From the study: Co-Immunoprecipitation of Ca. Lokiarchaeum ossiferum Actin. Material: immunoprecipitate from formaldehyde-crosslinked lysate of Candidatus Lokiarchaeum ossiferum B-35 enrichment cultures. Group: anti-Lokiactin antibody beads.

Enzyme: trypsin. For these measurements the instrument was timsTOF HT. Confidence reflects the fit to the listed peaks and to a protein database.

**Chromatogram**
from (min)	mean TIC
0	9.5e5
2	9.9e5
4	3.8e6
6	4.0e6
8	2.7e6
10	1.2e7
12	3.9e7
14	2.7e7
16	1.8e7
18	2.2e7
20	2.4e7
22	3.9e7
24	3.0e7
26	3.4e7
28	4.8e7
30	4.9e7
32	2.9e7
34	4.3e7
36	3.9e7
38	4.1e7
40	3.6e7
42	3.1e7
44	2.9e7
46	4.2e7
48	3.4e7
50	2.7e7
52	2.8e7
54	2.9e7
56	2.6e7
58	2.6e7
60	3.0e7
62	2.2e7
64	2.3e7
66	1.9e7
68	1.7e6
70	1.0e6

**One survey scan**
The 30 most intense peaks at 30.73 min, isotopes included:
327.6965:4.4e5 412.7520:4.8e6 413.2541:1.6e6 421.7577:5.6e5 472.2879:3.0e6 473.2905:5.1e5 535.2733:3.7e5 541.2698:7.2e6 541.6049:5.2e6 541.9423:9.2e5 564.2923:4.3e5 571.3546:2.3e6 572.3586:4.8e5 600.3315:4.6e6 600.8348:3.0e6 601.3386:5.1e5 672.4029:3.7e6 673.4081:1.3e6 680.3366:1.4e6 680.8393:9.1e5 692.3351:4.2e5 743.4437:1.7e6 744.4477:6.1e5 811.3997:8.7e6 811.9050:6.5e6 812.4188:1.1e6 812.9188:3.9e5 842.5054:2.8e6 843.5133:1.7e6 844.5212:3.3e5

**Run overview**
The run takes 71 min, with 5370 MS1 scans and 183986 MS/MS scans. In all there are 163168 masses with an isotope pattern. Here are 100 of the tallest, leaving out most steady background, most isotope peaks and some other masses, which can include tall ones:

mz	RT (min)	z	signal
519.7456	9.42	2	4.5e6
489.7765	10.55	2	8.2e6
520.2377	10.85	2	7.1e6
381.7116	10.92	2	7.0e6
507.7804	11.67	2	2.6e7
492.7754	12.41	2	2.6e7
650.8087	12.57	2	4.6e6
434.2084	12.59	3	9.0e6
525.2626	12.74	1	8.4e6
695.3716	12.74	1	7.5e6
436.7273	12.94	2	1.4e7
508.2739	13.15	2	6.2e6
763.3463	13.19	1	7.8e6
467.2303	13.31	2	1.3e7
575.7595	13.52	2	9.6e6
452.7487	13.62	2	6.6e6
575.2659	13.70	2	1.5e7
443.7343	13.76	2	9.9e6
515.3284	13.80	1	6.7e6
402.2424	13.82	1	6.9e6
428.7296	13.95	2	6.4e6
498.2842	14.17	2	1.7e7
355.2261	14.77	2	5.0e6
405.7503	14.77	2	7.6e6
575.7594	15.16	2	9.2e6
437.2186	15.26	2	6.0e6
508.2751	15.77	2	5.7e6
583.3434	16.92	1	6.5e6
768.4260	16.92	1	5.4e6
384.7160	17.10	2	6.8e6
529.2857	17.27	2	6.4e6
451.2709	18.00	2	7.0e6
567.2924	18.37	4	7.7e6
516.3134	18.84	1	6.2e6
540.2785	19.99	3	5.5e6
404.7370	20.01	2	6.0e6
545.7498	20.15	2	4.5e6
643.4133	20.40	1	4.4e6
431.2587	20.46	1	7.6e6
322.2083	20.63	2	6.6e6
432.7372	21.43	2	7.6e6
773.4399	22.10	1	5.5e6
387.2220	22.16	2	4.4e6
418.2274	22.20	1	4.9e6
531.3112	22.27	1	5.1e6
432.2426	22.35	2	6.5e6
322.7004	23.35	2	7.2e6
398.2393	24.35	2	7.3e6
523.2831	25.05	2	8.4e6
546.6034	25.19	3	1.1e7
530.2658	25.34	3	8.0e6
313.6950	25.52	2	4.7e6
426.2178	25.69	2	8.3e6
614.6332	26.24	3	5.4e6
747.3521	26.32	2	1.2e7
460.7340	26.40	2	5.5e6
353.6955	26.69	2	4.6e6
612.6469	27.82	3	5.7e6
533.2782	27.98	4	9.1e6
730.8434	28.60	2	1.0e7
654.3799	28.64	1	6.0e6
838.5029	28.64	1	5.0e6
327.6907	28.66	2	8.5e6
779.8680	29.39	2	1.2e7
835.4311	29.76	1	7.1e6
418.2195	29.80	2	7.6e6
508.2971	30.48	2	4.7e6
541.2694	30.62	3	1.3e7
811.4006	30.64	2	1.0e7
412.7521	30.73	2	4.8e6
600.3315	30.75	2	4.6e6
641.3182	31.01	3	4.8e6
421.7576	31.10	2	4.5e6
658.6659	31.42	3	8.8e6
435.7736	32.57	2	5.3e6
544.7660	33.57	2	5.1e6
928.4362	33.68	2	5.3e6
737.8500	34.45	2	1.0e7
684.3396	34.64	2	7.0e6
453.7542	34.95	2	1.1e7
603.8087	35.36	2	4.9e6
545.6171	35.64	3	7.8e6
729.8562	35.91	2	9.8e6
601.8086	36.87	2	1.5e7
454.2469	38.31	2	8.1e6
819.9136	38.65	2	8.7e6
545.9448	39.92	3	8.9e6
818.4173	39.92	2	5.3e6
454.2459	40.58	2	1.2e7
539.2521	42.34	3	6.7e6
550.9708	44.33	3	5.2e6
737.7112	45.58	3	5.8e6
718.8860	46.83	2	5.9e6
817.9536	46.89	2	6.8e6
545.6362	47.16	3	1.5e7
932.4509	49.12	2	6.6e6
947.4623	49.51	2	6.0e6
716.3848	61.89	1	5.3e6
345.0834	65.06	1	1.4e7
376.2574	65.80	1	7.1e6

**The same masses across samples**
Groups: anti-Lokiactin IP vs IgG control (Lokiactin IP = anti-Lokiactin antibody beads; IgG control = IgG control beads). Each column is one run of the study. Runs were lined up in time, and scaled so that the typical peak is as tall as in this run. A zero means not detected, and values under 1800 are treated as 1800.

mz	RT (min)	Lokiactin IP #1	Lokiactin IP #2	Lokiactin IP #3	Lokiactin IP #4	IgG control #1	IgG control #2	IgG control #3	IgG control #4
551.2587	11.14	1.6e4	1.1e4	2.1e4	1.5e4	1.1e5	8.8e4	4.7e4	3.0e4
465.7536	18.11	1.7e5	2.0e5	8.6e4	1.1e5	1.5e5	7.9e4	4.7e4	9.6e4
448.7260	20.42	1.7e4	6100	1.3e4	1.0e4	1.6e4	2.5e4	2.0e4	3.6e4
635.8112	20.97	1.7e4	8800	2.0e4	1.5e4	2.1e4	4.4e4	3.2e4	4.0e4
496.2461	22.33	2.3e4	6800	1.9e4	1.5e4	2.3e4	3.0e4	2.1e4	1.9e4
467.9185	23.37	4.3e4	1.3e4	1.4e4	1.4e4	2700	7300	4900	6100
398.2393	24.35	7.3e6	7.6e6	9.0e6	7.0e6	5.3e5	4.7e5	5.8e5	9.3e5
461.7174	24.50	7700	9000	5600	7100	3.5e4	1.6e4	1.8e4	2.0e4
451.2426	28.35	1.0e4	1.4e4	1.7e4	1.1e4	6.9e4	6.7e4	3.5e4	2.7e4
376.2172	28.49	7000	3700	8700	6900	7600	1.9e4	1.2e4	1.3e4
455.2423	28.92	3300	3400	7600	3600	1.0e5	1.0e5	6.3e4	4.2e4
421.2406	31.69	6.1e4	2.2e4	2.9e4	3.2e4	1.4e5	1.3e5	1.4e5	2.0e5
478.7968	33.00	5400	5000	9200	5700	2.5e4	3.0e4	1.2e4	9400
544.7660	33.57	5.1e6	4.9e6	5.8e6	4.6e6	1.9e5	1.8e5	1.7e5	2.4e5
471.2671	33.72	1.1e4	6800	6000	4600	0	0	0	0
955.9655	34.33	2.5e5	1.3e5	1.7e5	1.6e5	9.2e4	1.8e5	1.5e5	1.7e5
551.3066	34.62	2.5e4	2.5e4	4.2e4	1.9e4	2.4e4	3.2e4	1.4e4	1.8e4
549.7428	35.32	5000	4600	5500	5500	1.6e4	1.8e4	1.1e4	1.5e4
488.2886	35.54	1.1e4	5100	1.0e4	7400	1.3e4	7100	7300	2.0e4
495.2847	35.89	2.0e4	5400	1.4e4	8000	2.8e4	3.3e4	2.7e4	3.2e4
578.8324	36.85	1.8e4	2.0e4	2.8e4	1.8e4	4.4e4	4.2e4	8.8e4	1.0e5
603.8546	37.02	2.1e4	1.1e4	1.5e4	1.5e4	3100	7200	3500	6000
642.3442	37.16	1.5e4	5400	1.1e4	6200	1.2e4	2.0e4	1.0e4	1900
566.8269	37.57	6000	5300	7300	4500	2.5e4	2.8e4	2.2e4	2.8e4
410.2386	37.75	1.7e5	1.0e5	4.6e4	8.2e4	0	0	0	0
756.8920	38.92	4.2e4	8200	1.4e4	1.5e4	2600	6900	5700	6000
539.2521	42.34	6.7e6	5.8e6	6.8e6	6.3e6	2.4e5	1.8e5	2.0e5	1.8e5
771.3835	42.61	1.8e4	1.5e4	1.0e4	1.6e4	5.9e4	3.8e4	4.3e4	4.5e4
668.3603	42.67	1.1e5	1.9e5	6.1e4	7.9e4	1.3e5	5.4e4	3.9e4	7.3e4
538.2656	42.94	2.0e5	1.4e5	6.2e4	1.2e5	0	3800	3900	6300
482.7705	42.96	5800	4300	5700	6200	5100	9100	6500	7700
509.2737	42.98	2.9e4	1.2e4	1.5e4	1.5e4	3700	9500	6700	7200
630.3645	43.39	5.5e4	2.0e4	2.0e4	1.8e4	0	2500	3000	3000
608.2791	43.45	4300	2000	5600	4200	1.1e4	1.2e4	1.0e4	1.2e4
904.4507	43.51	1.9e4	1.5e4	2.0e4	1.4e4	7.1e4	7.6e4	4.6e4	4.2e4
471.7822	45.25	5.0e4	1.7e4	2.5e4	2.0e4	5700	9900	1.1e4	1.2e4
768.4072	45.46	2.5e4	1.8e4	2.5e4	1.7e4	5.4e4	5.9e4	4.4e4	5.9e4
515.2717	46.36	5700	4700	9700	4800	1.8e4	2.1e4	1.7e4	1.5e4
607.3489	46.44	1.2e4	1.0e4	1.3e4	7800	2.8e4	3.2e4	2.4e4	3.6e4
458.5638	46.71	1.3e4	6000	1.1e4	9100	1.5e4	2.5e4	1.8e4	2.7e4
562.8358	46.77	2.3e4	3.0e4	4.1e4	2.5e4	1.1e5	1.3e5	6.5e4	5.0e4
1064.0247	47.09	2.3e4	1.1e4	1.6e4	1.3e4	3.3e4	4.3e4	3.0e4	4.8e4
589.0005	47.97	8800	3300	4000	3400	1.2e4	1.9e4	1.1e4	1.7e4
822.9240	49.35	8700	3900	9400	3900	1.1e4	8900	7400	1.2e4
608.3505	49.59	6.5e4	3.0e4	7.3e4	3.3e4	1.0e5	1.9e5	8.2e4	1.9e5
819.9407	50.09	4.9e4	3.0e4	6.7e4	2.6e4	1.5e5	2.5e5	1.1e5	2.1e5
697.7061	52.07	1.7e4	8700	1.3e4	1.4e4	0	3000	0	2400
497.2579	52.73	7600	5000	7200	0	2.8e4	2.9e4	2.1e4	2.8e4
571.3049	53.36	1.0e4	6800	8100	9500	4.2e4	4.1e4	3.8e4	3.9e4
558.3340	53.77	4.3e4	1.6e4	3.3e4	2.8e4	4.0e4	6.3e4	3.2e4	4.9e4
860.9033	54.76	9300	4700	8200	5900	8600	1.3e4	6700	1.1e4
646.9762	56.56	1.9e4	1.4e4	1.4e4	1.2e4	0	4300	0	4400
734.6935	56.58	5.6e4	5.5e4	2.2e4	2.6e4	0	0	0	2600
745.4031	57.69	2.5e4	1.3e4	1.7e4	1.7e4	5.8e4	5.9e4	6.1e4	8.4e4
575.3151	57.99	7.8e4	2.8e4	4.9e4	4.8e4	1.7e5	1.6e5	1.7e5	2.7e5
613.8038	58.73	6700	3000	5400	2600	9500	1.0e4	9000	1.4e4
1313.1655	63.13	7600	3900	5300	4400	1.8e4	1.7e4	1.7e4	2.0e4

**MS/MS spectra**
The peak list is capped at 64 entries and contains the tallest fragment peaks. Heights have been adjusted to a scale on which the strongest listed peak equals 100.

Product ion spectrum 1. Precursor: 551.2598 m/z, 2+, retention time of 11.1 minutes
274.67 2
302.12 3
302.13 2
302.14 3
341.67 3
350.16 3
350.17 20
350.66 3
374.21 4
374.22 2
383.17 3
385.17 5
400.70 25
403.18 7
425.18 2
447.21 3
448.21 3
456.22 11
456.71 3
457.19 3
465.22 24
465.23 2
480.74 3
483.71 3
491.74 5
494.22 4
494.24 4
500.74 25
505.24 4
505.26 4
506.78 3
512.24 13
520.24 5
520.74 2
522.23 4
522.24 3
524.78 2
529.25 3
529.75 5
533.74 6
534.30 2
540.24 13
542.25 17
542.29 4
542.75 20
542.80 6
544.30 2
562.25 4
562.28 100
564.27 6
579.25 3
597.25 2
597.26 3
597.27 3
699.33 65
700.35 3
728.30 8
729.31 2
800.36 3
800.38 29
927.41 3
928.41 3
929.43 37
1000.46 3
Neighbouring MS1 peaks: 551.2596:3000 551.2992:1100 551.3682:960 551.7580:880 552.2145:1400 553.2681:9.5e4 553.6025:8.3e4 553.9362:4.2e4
Explained peaks: {"374.21": "y3", "505.26": "y4", "562.28": "y5", "699.33": "y6", "350.17": "y6++", "800.38": "y7", "400.70": "y7++", "929.43": "y8", "465.22": "y8++", "1000.46": "y9", "500.74": "y9++", "302.13": "b3", "403.18": "b4", "540.24": "b5", "597.26": "b6", "728.30": "b7", "927.41": "b9", "456.22": "y8-H2O++", "456.71": "y8-NH3++", "491.74": "y9-H2O++", "385.17": "b4-H2O", "522.23": "b5-H2O", "579.25": "b6-H2O", "512.24": "a5", "542.25": "prec-H2O++", "542.75": "prec-NH3++", "928.41": "b9 isotope"}
Potential peptides:
1. TAETHGMAQR 0.99
Source protein: Indolepyruvate oxidoreductase subunit IorB (NEF87_005011, A0ABY6HZF7)

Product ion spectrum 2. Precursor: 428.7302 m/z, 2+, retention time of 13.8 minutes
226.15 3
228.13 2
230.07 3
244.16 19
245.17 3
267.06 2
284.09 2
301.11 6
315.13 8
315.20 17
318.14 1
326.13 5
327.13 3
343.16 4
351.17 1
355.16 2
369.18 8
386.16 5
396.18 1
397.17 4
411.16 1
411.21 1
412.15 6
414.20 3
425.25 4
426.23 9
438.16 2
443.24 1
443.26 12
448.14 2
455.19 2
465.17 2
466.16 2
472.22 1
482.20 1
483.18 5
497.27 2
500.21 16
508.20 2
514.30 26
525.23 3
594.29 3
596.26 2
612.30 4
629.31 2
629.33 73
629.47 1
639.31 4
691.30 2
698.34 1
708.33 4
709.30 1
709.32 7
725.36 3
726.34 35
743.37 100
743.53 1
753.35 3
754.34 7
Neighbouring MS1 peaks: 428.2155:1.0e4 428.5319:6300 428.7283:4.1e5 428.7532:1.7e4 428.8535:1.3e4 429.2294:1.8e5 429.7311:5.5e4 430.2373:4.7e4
Explained peaks: {"244.16": "y2", "315.20": "y3", "443.26": "y4", "514.30": "y5", "629.33": "y6", "743.37": "y7", "228.13": "b2", "343.16": "b3", "414.20": "b4", "226.15": "y2-H2O", "425.25": "y4-H2O", "426.23": "y4-NH3", "497.27": "y5-NH3", "612.30": "y6-NH3", "725.36": "y7-H2O", "726.34": "y7-NH3", "326.13": "b3-NH3", "396.18": "b4-H2O", "397.17": "b4-NH3", "525.23": "b5-NH3", "596.26": "b6-NH3", "301.11": "NDA internal", "315.13": "DAQ internal", "386.16": "DAQA internal"}
Potential peptides:
1. LNDAQAPK 0.99
Source protein: Immunoglobulin G-binding protein A (spa, P38507, Staphylococcus aureus), a common contaminant

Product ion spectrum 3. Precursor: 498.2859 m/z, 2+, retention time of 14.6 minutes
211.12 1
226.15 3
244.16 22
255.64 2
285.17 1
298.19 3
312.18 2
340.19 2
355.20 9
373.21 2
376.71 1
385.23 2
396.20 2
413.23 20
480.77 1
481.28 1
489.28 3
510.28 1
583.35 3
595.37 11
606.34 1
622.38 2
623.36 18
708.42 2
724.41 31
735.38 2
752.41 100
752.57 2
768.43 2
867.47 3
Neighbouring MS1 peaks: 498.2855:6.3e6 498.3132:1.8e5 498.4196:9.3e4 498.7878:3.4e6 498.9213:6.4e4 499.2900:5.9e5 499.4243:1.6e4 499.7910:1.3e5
Explained peaks: {"244.16": "y2", "373.21": "y3", "583.35": "y5", "768.43": "y7", "285.17": "b3", "413.23": "b4", "510.28": "b5", "255.64": "b5++", "623.36": "b6", "312.18": "b6++", "752.41": "b7", "376.71": "b7++", "226.15": "y2-H2O", "355.20": "y3-H2O", "211.12": "b2-NH3", "396.20": "b4-NH3", "606.34": "b6-NH3", "735.38": "b7-NH3", "385.23": "a4", "595.37": "a6", "724.41": "a7", "489.28": "prec-H2O++", "340.19": "PLE internal"}
Potential peptides:
1. ARGQPLEPK 0.99

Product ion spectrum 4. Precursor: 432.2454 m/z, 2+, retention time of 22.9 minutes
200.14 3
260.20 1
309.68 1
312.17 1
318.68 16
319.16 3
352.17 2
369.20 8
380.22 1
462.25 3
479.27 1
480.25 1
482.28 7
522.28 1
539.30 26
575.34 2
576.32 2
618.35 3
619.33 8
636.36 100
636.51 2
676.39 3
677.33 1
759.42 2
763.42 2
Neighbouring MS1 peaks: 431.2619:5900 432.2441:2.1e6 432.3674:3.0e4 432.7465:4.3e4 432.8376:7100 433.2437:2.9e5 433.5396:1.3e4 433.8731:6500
Explained peaks: {"312.17": "y2", "369.20": "y3", "482.28": "y4", "539.30": "y5", "636.36": "y6", "318.68": "y6++", "352.17": "y3-NH3", "522.28": "y5-NH3", "619.33": "y6-NH3", "200.14": "a2", "462.25": "PGIGH internal"}
Potential peptides:
1. NIPGIGHR 0.99
Source protein: ATP citrate synthase (NEF87_000072, A0ABY6HJT3)

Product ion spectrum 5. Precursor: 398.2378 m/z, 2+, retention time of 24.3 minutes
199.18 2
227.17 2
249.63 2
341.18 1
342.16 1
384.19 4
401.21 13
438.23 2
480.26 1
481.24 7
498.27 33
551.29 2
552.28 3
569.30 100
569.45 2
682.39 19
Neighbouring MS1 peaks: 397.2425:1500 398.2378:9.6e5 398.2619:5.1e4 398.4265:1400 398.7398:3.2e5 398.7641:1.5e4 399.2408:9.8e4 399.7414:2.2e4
Explained peaks: {"401.21": "y3", "498.27": "y4", "249.63": "y4++", "569.30": "y5", "682.39": "y6", "227.17": "b2", "384.19": "y3-NH3", "480.26": "y4-H2O", "481.24": "y4-NH3", "551.29": "y5-H2O", "552.28": "y5-NH3", "199.18": "a2"}
Potential peptides:
1. IIAPPER 0.99
Source protein: Actin, cytoplasmic 2 (NEF87_003313, A0ABY6HUK8)

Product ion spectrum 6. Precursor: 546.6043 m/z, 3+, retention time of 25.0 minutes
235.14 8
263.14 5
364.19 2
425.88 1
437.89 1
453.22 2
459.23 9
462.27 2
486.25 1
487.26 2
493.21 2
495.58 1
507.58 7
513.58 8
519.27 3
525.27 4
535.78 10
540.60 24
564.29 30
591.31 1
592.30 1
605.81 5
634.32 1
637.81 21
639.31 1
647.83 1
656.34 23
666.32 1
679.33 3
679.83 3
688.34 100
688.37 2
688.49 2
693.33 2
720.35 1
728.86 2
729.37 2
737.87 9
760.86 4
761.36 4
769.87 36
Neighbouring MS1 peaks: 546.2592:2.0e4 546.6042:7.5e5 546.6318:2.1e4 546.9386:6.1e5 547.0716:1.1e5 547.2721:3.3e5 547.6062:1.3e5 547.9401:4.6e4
Explained peaks: {"462.27": "y4", "591.31": "y5", "720.35": "y6", "487.26": "y8++", "535.78": "y9++", "564.29": "y10++", "637.81": "y11++", "688.34": "y12++", "459.23": "y12+++", "769.87": "y13++", "513.58": "y13+++", "263.14": "b2", "364.19": "b3", "605.81": "y11-CH4SO++", "656.34": "y12-CH4SO++", "679.33": "y12-H2O++", "737.87": "y13-CH4SO++", "760.86": "y13-H2O++", "493.21": "b4-H2O", "679.83": "b12-H2O++", "235.14": "a2", "525.27": "prec-CH4SO+++", "540.60": "prec-H2O+++", "761.36": "y13-H2O++ isotope"}
Potential peptides:
1. VYTM(+15.99)GPPREELSSR 0.99

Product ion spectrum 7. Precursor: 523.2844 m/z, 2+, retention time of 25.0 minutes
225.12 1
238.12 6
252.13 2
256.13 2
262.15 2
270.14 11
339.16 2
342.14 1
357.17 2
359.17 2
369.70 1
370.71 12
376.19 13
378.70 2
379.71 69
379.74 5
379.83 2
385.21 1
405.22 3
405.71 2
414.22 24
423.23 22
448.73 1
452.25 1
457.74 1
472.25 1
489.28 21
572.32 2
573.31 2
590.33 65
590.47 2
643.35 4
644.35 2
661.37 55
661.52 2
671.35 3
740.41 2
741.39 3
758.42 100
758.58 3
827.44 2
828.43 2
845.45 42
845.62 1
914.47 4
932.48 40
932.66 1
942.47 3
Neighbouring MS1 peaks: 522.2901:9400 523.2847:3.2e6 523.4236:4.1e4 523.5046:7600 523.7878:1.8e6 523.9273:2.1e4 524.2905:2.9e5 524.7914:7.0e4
Explained peaks: {"262.15": "y2", "376.19": "y3", "489.28": "y4", "590.33": "y5", "661.37": "y6", "758.42": "y7", "379.71": "y7++", "845.45": "y8", "423.23": "y8++", "932.48": "y9", "385.21": "b4", "359.17": "y3-NH3", "472.25": "y4-NH3", "572.32": "y5-H2O", "643.35": "y6-H2O", "740.41": "y7-H2O", "741.39": "y7-NH3", "370.71": "y7-H2O++", "827.44": "y8-H2O", "414.22": "y8-H2O++", "914.47": "y9-H2O", "457.74": "y9-H2O++", "270.14": "b3-H2O", "357.17": "SPAT internal"}
Potential peptides:
1. LSSPATLNSR 0.99
Source protein: Trypsin (P00761, Sus scrofa), a common contaminant

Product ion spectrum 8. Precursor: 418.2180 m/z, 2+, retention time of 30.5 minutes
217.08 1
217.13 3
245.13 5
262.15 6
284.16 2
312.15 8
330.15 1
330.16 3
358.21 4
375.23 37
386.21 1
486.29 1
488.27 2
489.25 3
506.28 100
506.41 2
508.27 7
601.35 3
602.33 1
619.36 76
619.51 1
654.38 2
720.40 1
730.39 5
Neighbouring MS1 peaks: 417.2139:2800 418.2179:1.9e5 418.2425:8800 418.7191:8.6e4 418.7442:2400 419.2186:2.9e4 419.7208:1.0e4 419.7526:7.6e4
Explained peaks: {"262.15": "y2", "375.23": "y3", "506.28": "y4", "619.36": "y5", "720.40": "y6", "217.08": "b2", "330.16": "b3", "245.13": "y2-NH3", "358.21": "y3-NH3", "488.27": "y4-H2O", "489.25": "y4-NH3", "601.35": "y5-H2O", "602.33": "y5-NH3", "312.15": "b3-H2O"}
Potential peptides:
1. DTLMISR 0.99

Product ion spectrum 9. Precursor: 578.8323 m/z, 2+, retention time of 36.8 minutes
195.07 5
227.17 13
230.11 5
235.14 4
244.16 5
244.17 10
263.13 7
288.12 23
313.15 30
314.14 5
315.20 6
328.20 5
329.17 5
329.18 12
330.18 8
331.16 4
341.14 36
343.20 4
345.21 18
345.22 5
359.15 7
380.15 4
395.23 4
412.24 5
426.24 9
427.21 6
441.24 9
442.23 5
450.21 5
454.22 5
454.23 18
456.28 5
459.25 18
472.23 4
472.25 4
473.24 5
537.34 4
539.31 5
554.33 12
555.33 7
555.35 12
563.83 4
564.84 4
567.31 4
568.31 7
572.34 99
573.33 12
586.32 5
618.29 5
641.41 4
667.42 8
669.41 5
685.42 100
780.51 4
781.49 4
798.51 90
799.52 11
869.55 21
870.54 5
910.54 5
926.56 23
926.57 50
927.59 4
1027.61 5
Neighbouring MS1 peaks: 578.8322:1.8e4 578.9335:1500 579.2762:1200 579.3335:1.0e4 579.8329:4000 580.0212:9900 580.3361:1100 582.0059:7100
Explained peaks: {"244.16": "y2", "345.21": "y3", "459.25": "y4", "572.34": "y5", "685.42": "y6", "798.51": "y7", "869.55": "y8", "926.57": "y9", "1027.61": "y10", "288.12": "b3", "359.15": "b4", "472.25": "b5", "441.24": "y4-H2O", "442.23": "y4-NH3", "554.33": "y5-H2O", "667.42": "y6-H2O", "780.51": "y7-H2O", "781.49": "y7-NH3", "341.14": "b4-H2O", "454.23": "b5-H2O", "567.31": "b6-H2O", "331.16": "a4", "313.15": "NTP internal", "329.18": "LNT internal", "426.24": "LNTP internal"}
Potential peptides:
1. ETGALILNTPK 0.99
Source protein: pyruvate synthase (NEF87_002291, A0ABY6HTW7)

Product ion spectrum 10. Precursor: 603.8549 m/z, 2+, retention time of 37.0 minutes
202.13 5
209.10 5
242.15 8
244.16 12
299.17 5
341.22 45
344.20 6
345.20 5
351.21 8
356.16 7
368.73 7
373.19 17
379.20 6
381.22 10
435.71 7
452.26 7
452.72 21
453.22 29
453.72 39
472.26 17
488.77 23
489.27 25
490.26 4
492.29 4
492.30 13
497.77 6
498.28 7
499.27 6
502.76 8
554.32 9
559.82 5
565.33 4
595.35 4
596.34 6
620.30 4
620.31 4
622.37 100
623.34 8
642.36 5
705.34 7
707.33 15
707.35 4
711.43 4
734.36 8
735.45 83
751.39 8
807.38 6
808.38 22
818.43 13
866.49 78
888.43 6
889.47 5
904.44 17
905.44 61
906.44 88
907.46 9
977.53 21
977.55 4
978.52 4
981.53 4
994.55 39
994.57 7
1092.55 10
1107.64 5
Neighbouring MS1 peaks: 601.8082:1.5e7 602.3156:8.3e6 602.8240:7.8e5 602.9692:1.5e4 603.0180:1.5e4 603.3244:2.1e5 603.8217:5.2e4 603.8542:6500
Explained peaks: {"244.16": "y2", "381.22": "y3", "452.26": "y4", "622.37": "y6", "735.45": "y7", "866.49": "y8", "994.55": "y9", "497.77": "y9++", "1107.64": "y10", "554.32": "y10++", "341.22": "b3", "472.26": "b4", "642.36": "b6", "977.53": "y9-NH3", "595.35": "prec-NH3++", "209.10": "AH internal", "373.19": "LQM internal"}
Potential peptides:
1. VLQMIGIAHPK 0.99
Source protein: Butyrate:acetyl-CoA coenzyme A-transferase (NEF87_002049, A0ABY6HTJ0)

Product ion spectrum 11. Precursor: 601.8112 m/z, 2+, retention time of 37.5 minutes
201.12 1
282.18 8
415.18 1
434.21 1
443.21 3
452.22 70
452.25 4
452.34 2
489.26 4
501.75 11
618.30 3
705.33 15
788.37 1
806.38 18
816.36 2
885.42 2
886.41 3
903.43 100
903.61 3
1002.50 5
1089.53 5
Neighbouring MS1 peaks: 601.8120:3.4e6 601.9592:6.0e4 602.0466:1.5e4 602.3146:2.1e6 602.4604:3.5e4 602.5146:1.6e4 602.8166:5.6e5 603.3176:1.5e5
Explained peaks: {"489.26": "y3", "618.30": "y4", "705.33": "y5", "806.38": "y6", "903.43": "y7", "452.22": "y7++", "1002.50": "y8", "501.75": "y8++", "1089.53": "y9", "201.12": "b2", "788.37": "y6-H2O", "885.42": "y7-H2O", "886.41": "y7-NH3", "443.21": "y7-H2O++", "282.18": "b3-H2O", "415.18": "PTSE internal"}
Potential peptides:
1. LSVPTSEWQR 0.99

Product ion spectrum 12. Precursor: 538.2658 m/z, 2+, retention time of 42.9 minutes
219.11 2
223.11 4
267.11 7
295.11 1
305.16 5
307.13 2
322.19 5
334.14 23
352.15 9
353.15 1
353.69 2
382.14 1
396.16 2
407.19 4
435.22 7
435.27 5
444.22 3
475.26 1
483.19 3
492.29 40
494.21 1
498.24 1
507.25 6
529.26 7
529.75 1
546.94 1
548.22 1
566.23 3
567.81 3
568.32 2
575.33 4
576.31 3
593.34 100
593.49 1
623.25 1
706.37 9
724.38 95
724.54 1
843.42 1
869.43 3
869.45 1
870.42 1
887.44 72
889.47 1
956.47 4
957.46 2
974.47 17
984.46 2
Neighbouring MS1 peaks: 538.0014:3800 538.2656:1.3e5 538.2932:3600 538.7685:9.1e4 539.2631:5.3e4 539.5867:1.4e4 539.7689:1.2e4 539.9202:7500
Explained peaks: {"322.19": "y2", "435.27": "y3", "492.29": "y4", "593.34": "y5", "724.38": "y6", "887.44": "y7", "444.22": "y7++", "974.47": "y8", "352.15": "b3", "483.19": "b4", "305.16": "y2-NH3", "475.26": "y4-NH3", "575.33": "y5-H2O", "576.31": "y5-NH3", "706.37": "y6-H2O", "353.69": "y6-H2O++", "869.43": "y7-H2O", "870.42": "y7-NH3", "435.22": "y7-H2O++", "956.47": "y8-H2O", "957.46": "y8-NH3", "334.14": "b3-H2O", "566.23": "b5-H2O", "623.25": "b6-H2O", "529.26": "prec-H2O++", "529.75": "prec-NH3++", "267.11": "YM-CO internal", "295.11": "YM internal", "382.14": "SYM internal", "396.16": "YMT internal"}
Potential peptides:
1. TSYMTGIFR 0.99
Source protein: GTP cyclohydrolase 1 (folE, A0ABY6HWY0)

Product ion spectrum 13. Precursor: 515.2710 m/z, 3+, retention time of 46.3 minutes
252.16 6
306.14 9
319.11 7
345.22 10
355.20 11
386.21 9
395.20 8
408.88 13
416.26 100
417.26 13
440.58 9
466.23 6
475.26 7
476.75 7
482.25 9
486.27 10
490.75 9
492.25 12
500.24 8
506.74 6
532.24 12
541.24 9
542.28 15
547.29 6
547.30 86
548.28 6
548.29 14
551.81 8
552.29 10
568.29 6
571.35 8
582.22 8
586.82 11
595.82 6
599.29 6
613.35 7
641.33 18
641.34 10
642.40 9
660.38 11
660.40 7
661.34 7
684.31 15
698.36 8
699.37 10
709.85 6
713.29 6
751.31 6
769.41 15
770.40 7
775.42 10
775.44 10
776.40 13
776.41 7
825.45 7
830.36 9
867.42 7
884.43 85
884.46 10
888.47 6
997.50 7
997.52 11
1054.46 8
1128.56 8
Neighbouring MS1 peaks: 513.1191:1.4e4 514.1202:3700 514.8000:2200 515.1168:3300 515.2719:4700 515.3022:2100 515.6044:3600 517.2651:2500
Explained peaks: {"416.26": "y4", "547.30": "y5", "660.38": "y6", "775.42": "y7", "395.20": "b4", "542.28": "b5", "641.34": "b6", "698.36": "b7", "769.41": "b8", "884.43": "b9", "997.52": "b10", "1128.56": "b11"}
Potential peptides:
1. LSHGFVGADLMAVAR 0.99
Source protein: VCP-like ATPase (NEF87_005018, A0ABY6HYW3)

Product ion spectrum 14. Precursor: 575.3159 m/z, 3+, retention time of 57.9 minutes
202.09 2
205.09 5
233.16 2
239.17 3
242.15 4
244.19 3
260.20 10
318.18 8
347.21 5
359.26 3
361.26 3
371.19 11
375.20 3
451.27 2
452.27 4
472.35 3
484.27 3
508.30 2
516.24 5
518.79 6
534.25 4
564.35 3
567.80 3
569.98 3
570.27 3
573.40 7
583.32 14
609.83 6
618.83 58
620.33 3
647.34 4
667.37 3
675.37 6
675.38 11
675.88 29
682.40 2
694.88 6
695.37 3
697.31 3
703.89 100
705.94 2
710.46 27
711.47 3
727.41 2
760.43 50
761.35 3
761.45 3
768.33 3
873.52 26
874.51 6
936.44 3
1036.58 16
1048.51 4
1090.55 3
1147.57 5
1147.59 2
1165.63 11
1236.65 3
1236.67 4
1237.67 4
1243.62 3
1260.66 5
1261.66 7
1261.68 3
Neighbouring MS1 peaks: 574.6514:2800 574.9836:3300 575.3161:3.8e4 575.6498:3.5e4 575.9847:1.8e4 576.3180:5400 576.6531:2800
Explained peaks: {"260.20": "y2", "359.26": "y3", "472.35": "y4", "573.40": "y5", "710.46": "y6", "873.52": "y7", "1036.58": "y8", "518.79": "y8++", "1165.63": "y9", "583.32": "y9++", "1236.65": "y10", "618.83": "y10++", "675.38": "y11++", "703.89": "y12++", "760.43": "y13++", "205.09": "b2", "318.18": "b3", "375.20": "b4", "609.83": "y10-H2O++", "694.88": "y12-H2O++", "695.37": "y12-NH3++", "347.21": "a4", "242.15": "GLA internal", "371.19": "GLAE internal", "451.27": "HTIV internal", "1237.67": "y10 isotope"}
Potential peptides:
1. GFLGLAEYYHTIVLK 0.99
Source protein: Uncharacterized protein (NEF87_000420, A0ABY6HL61)

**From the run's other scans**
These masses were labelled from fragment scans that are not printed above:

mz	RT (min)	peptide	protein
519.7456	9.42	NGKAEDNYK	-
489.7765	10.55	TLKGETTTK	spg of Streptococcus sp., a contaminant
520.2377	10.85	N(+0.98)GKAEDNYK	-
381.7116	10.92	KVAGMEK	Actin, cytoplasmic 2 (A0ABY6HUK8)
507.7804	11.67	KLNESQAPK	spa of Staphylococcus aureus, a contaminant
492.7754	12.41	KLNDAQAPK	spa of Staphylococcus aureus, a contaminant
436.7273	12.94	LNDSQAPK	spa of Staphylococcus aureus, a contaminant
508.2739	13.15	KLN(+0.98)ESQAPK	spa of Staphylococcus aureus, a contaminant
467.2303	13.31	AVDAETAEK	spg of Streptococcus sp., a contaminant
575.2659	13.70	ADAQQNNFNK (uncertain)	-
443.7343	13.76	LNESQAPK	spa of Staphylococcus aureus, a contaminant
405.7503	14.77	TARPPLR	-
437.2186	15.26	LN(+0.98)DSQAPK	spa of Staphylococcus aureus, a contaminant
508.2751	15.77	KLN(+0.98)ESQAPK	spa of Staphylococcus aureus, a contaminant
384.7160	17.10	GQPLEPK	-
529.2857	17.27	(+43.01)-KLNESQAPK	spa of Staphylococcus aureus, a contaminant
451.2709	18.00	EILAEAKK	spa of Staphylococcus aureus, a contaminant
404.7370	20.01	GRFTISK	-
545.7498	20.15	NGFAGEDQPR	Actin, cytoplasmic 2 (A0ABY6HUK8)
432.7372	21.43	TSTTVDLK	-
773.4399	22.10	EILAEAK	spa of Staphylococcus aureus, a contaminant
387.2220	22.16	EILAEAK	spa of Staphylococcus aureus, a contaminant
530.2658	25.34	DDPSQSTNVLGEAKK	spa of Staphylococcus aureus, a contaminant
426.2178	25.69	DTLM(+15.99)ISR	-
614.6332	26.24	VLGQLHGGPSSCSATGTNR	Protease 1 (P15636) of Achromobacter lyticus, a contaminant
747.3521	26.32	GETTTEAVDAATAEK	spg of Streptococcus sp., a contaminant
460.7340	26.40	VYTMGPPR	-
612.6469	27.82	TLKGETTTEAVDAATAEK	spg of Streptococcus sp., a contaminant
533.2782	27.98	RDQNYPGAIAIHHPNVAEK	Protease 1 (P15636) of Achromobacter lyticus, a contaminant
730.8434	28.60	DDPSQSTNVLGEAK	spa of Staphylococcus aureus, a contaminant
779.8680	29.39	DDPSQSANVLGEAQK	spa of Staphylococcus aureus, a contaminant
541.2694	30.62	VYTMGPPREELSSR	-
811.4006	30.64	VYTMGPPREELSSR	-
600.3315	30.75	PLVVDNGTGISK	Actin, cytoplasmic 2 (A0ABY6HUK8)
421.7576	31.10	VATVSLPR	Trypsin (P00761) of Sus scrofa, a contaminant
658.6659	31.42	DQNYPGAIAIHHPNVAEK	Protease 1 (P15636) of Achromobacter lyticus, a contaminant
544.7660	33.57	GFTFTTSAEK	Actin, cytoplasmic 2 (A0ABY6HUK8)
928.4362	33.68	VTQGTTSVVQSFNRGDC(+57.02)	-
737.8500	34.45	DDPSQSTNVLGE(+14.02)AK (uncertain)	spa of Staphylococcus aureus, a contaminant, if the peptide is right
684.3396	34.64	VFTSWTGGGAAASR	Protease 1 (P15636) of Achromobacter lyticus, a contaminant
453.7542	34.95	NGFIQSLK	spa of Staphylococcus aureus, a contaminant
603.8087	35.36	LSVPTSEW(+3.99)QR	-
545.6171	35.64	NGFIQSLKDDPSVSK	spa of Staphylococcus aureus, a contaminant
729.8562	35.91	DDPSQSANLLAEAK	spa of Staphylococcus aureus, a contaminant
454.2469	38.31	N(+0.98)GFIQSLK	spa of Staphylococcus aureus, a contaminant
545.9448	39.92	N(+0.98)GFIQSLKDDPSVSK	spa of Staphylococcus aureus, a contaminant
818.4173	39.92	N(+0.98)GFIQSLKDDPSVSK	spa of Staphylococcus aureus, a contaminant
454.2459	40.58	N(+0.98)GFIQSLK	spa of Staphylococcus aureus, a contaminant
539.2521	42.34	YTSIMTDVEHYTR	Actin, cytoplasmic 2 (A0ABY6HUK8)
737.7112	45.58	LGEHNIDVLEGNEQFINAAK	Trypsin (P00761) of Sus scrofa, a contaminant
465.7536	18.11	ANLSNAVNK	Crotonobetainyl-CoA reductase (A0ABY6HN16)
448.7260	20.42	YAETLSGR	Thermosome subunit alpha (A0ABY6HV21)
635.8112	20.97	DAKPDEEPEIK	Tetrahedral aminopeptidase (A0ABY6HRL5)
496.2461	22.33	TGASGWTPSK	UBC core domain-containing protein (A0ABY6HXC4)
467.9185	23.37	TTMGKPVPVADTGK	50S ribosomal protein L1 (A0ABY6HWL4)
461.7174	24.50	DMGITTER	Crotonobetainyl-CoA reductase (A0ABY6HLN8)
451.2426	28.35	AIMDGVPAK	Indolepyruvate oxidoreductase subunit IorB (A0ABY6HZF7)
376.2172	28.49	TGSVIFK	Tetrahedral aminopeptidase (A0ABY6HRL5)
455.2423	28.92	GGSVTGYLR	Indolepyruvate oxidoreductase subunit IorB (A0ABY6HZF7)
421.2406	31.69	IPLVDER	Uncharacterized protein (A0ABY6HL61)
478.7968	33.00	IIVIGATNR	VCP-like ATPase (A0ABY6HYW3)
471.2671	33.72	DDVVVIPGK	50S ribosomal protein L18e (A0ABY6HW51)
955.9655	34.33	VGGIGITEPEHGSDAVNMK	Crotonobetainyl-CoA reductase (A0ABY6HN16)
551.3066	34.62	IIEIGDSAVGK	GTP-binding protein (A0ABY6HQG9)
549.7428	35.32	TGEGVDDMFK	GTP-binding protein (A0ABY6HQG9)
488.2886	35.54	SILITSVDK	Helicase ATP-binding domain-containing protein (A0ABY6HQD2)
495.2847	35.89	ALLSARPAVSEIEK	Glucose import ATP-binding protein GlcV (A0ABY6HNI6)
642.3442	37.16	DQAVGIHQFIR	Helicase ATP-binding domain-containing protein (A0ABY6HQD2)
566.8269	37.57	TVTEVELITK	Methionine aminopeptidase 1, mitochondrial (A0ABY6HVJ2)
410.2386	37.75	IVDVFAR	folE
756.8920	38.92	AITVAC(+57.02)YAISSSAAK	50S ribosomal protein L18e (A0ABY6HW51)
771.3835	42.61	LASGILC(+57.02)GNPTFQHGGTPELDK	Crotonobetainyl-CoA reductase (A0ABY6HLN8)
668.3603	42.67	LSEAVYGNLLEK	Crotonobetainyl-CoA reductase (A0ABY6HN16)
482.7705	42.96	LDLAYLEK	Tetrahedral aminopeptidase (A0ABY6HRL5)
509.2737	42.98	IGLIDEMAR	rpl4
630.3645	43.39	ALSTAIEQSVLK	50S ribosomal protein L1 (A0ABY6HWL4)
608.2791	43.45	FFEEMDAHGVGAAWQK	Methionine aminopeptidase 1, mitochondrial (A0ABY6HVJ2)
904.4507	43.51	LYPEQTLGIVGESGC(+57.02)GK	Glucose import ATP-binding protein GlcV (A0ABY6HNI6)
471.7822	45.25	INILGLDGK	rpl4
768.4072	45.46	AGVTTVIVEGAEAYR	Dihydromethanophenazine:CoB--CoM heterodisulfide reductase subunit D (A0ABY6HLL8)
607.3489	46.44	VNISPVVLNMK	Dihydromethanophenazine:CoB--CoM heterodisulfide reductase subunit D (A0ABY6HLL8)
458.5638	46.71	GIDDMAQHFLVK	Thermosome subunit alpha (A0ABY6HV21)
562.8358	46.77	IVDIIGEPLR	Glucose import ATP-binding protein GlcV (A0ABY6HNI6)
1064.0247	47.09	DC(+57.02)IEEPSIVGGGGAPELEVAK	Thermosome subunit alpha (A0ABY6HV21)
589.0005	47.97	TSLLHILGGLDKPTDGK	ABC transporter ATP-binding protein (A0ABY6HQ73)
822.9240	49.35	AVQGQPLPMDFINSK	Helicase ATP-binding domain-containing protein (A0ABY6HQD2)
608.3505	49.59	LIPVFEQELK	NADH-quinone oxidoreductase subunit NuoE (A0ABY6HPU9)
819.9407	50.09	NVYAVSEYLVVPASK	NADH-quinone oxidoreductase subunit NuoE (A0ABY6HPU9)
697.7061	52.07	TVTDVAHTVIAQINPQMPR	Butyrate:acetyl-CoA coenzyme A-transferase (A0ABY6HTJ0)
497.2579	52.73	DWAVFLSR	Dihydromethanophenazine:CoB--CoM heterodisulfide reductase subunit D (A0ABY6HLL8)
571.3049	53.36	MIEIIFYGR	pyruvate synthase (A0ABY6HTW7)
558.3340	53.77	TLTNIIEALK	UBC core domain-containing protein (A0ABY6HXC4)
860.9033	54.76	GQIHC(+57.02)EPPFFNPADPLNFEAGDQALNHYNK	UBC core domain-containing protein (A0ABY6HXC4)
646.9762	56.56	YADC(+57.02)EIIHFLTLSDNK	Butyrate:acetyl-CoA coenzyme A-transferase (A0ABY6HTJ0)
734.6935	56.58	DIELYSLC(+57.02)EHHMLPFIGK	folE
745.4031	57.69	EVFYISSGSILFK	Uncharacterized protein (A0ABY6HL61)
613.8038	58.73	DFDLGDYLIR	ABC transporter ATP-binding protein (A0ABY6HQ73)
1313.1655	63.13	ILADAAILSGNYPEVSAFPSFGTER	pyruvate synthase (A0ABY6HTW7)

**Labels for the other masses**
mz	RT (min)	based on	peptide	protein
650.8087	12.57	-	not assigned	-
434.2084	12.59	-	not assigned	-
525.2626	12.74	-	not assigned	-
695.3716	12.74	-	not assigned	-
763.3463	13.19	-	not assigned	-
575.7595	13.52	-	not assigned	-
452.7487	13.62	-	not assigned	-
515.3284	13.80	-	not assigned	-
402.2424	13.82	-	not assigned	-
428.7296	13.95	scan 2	LNDAQAPK	spa of Staphylococcus aureus, a contaminant
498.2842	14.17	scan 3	ARGQPLEPK	-
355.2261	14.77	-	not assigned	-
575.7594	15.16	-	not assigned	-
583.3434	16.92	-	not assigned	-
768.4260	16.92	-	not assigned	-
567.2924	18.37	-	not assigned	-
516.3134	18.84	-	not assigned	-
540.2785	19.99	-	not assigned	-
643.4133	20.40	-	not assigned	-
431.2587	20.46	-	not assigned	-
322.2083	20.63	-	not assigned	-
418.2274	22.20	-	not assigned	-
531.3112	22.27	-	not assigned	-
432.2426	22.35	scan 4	NIPGIGHR	ATP citrate synthase (A0ABY6HJT3)
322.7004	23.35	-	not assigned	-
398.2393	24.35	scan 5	IIAPPER	Actin, cytoplasmic 2 (A0ABY6HUK8)
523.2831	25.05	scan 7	LSSPATLNSR	Trypsin (P00761) of Sus scrofa, a contaminant
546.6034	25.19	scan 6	VYTM(+15.99)GPPREELSSR	-
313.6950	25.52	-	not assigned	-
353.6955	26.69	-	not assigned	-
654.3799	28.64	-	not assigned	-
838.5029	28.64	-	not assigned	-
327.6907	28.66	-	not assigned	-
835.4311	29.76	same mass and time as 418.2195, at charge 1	DTLMISR	-
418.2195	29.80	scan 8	DTLMISR	-
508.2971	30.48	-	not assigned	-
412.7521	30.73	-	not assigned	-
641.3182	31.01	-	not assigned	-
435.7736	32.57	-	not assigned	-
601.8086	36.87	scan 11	LSVPTSEWQR	-
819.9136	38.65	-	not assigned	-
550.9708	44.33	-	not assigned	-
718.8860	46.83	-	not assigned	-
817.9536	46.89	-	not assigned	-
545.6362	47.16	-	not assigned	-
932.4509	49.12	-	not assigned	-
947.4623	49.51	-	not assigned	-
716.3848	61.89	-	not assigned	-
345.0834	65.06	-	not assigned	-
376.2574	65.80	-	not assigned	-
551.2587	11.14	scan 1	TAETHGMAQR	Indolepyruvate oxidoreductase subunit IorB (A0ABY6HZF7)
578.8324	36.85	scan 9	ETGALILNTPK	pyruvate synthase (A0ABY6HTW7)
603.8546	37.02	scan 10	VLQMIGIAHPK	Butyrate:acetyl-CoA coenzyme A-transferase (A0ABY6HTJ0)
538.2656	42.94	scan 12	TSYMTGIFR	folE
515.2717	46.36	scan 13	LSHGFVGADLMAVAR	VCP-like ATPase (A0ABY6HYW3)
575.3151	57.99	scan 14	GFLGLAEYYHTIVLK	Uncharacterized protein (A0ABY6HL61)

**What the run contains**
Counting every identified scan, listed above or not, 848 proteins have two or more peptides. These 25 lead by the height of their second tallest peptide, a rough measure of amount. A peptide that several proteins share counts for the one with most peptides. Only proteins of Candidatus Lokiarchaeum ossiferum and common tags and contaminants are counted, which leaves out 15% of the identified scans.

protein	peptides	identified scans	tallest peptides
Immunoglobulin G-binding protein A (spa, P38507, Staphylococcus aureus), a common contaminant	182	2249	2.6e7 2.6e7 1.4e7
Immunoglobulin G-binding protein G (spg, P06654, Streptococcus sp.), a common contaminant	84	1267	1.3e7 1.2e7 8.2e6
Protease 1 (P15636, Achromobacter lyticus), a common contaminant	158	1893	9.1e6 8.9e6 7.0e6
Trypsin (P00761, Sus scrofa), a common contaminant	56	537	8.4e6 8.4e6 4.9e6
Actin, cytoplasmic 2 (NEF87_003313, A0ABY6HUK8)	91	852	7.3e6 7.0e6 6.7e6
Keratin, type II cytoskeletal 2 epidermal (KRT2, P35908, Homo sapiens), a common contaminant	70	201	1.6e6 1.5e6 9.5e5
Glutamate dehydrogenase (NEF87_004432, A0ABY6HZ48)	61	276	1.4e6 1.1e6 1.0e6
Keratin, type I cytoskeletal 10 (KRT10, P13645, Homo sapiens), a common contaminant	52	200	2.5e6 1.1e6 9.3e5
Keratin, type II cytoskeletal 1 (KRT1, P04264, Homo sapiens), a common contaminant	62	238	1.8e6 1.0e6 9.4e5
Keratin, type I cytoskeletal 9 (KRT9, P35527, Homo sapiens), a common contaminant	46	168	5.8e5 5.5e5 3.8e5
Chromosome partition protein Smc (NEF87_004941, A0ABY6HYP9)	36	117	5.0e5 4.5e5 4.3e5
Complement C3 (C3, Q2UVX4, Bos taurus), a common contaminant	25	90	8.2e5 3.9e5 3.5e5
SCP2 domain-containing protein (NEF87_001315, A0ABY6HND2)	8	49	6.2e5 3.8e5 2.6e5
Archaeal histone A (NEF87_000915, A0ABY6HML1)	15	39	5.1e5 3.6e5 1.8e5
Chromosome partition protein Smc (NEF87_002809, A0ABY6HSN6)	18	56	5.4e5 3.3e5 2.6e5
Transcription factor CBF/NF-Y/archaeal histone domain-containing protein (NEF87_002845, A0ABY6HSR9)	2	6	5.7e5 3.1e5
Glyoxylate reductase (NEF87_002044, A0ABY6HQJ2)	25	80	4.8e5 3.0e5 2.8e5
Dihydromethanophenazine:CoB--CoM heterodisulfide reductase subunit D (NEF87_004857, A0ABY6HYH4)	48	162	3.5e5 2.7e5 2.6e5
3-ketoacyl-CoA thiolase (NEF87_001314, A0ABY6HRC0)	32	137	3.1e5 2.7e5 2.4e5
Crotonobetainyl-CoA reductase (NEF87_003131, A0ABY6HW85)	42	115	4.2e5 2.7e5 2.0e5
ATP citrate synthase (NEF87_000072, A0ABY6HJT3)	44	120	6.5e6 2.6e5 2.3e5
Albumin (ALB, P02769, Bos taurus), a common contaminant	53	222	5.9e5 2.5e5 2.3e5
Elongation factor 1-alpha (tuf, A0ABY6HQ50)	32	106	6.8e5 2.5e5 2.3e5
Crotonobetainyl-CoA reductase (NEF87_001191, A0ABY6HN16)	31	75	2.5e6 2.5e5 1.7e5
Solute-binding protein family 5 domain-containing protein (NEF87_000722, A0ABY6HPX9)	6	33	6.3e5 2.5e5 2.4e5

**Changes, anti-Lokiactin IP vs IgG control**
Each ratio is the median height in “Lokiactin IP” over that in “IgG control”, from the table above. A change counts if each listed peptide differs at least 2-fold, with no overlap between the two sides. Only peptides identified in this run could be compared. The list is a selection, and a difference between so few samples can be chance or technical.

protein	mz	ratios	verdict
GTP cyclohydrolase 1 (folE, A0ABY6HWY0)	538.2656, 410.2386, 734.6935	34, over 51, over 22	higher in Lokiactin IP
Actin, cytoplasmic 2 (NEF87_003313, A0ABY6HUK8)	398.2393, 539.2521, 544.7660	13, 34, 27	higher in Lokiactin IP
50S ribosomal protein L1 (NEF87_004208, A0ABY6HWL4)	630.3645, 467.9185	7.3, 2.5	higher in Lokiactin IP
Butyrate:acetyl-CoA coenzyme A-transferase (NEF87_002049, A0ABY6HTJ0)	603.8546, 646.9762, 697.7061	3.2, 4.6, over 6.4	higher in Lokiactin IP
50S ribosomal protein L18e (NEF87_004043, A0ABY6HW51)	756.8920, 471.2671	2.5, over 3.6	higher in Lokiactin IP
Large ribosomal subunit protein uL4 (rpl4, A0ABY6HSE1)	471.7822, 509.2737	2.2, 2.2	higher in Lokiactin IP
Crotonobetainyl-CoA reductase (NEF87_001191, A0ABY6HN16)	955.9655, 465.7536, 668.3603	1, 1.6, 1.49	no clear change
Helicase ATP-binding domain-containing protein (NEF87_001046, A0ABY6HQD2)	642.3442, 488.2886, 822.9240	0.78, 0.86, 0.63	no clear change
GTP-binding protein (NEF87_002033, A0ABY6HQG9)	551.3066, 549.7428	1.2, 0.34	no clear change
UBC core domain-containing protein (NEF87_003384, A0ABY6HXC4)	558.3340, 496.2461, 860.9033	0.69, 0.77, 0.72	no clear change
Tetrahedral aminopeptidase (NEF87_002436, A0ABY6HRL5)	635.8112, 376.2172, 482.7705	0.44, 0.56, 0.81	no clear change
Thermosome subunit alpha (NEF87_003649, A0ABY6HV21)	1064.0247, 448.7260, 458.5638	0.38, 0.51, 0.47	no clear change
Crotonobetainyl-CoA reductase (NEF87_000713, A0ABY6HLN8)	771.3835, 461.7174	0.35, 0.39	lower in Lokiactin IP
Dihydromethanophenazine:CoB--CoM heterodisulfide reductase subunit D (NEF87_000687, A0ABY6HLL8)	768.4072, 607.3489, 497.2579	0.38, 0.37, 0.22	lower in Lokiactin IP
ABC transporter ATP-binding protein (NEF87_000986, A0ABY6HQ73)	589.0005, 613.8038	0.26, 0.43	lower in Lokiactin IP
Glucose import ATP-binding protein GlcV (NEF87_000727, A0ABY6HNI6)	562.8358, 495.2847, 904.4507	0.31, 0.37, 0.29	lower in Lokiactin IP
VCP-like ATPase (NEF87_005018, A0ABY6HYW3)	515.2717, 478.7968	0.3, 0.3	lower in Lokiactin IP
Methionine aminopeptidase 1, mitochondrial (NEF87_003172, A0ABY6HVJ2)	566.8269, 608.2791	0.21, 0.37	lower in Lokiactin IP
Uncharacterized protein (NEF87_000420, A0ABY6HL61)	575.3151, 421.2406, 745.4031	0.29, 0.22, 0.28	lower in Lokiactin IP
NADH-quinone oxidoreductase subunit NuoE (NEF87_001207, A0ABY6HPU9)	608.3505, 819.9407	0.34, 0.22	lower in Lokiactin IP
pyruvate synthase (NEF87_002291, A0ABY6HTW7)	578.8324, 571.3049, 1313.1655	0.29, 0.22, 0.28	lower in Lokiactin IP
Indolepyruvate oxidoreductase subunit IorB (NEF87_005011, A0ABY6HZF7)	551.2587, 451.2426, 455.2423	0.23, 0.245, 0.043	lower in Lokiactin IP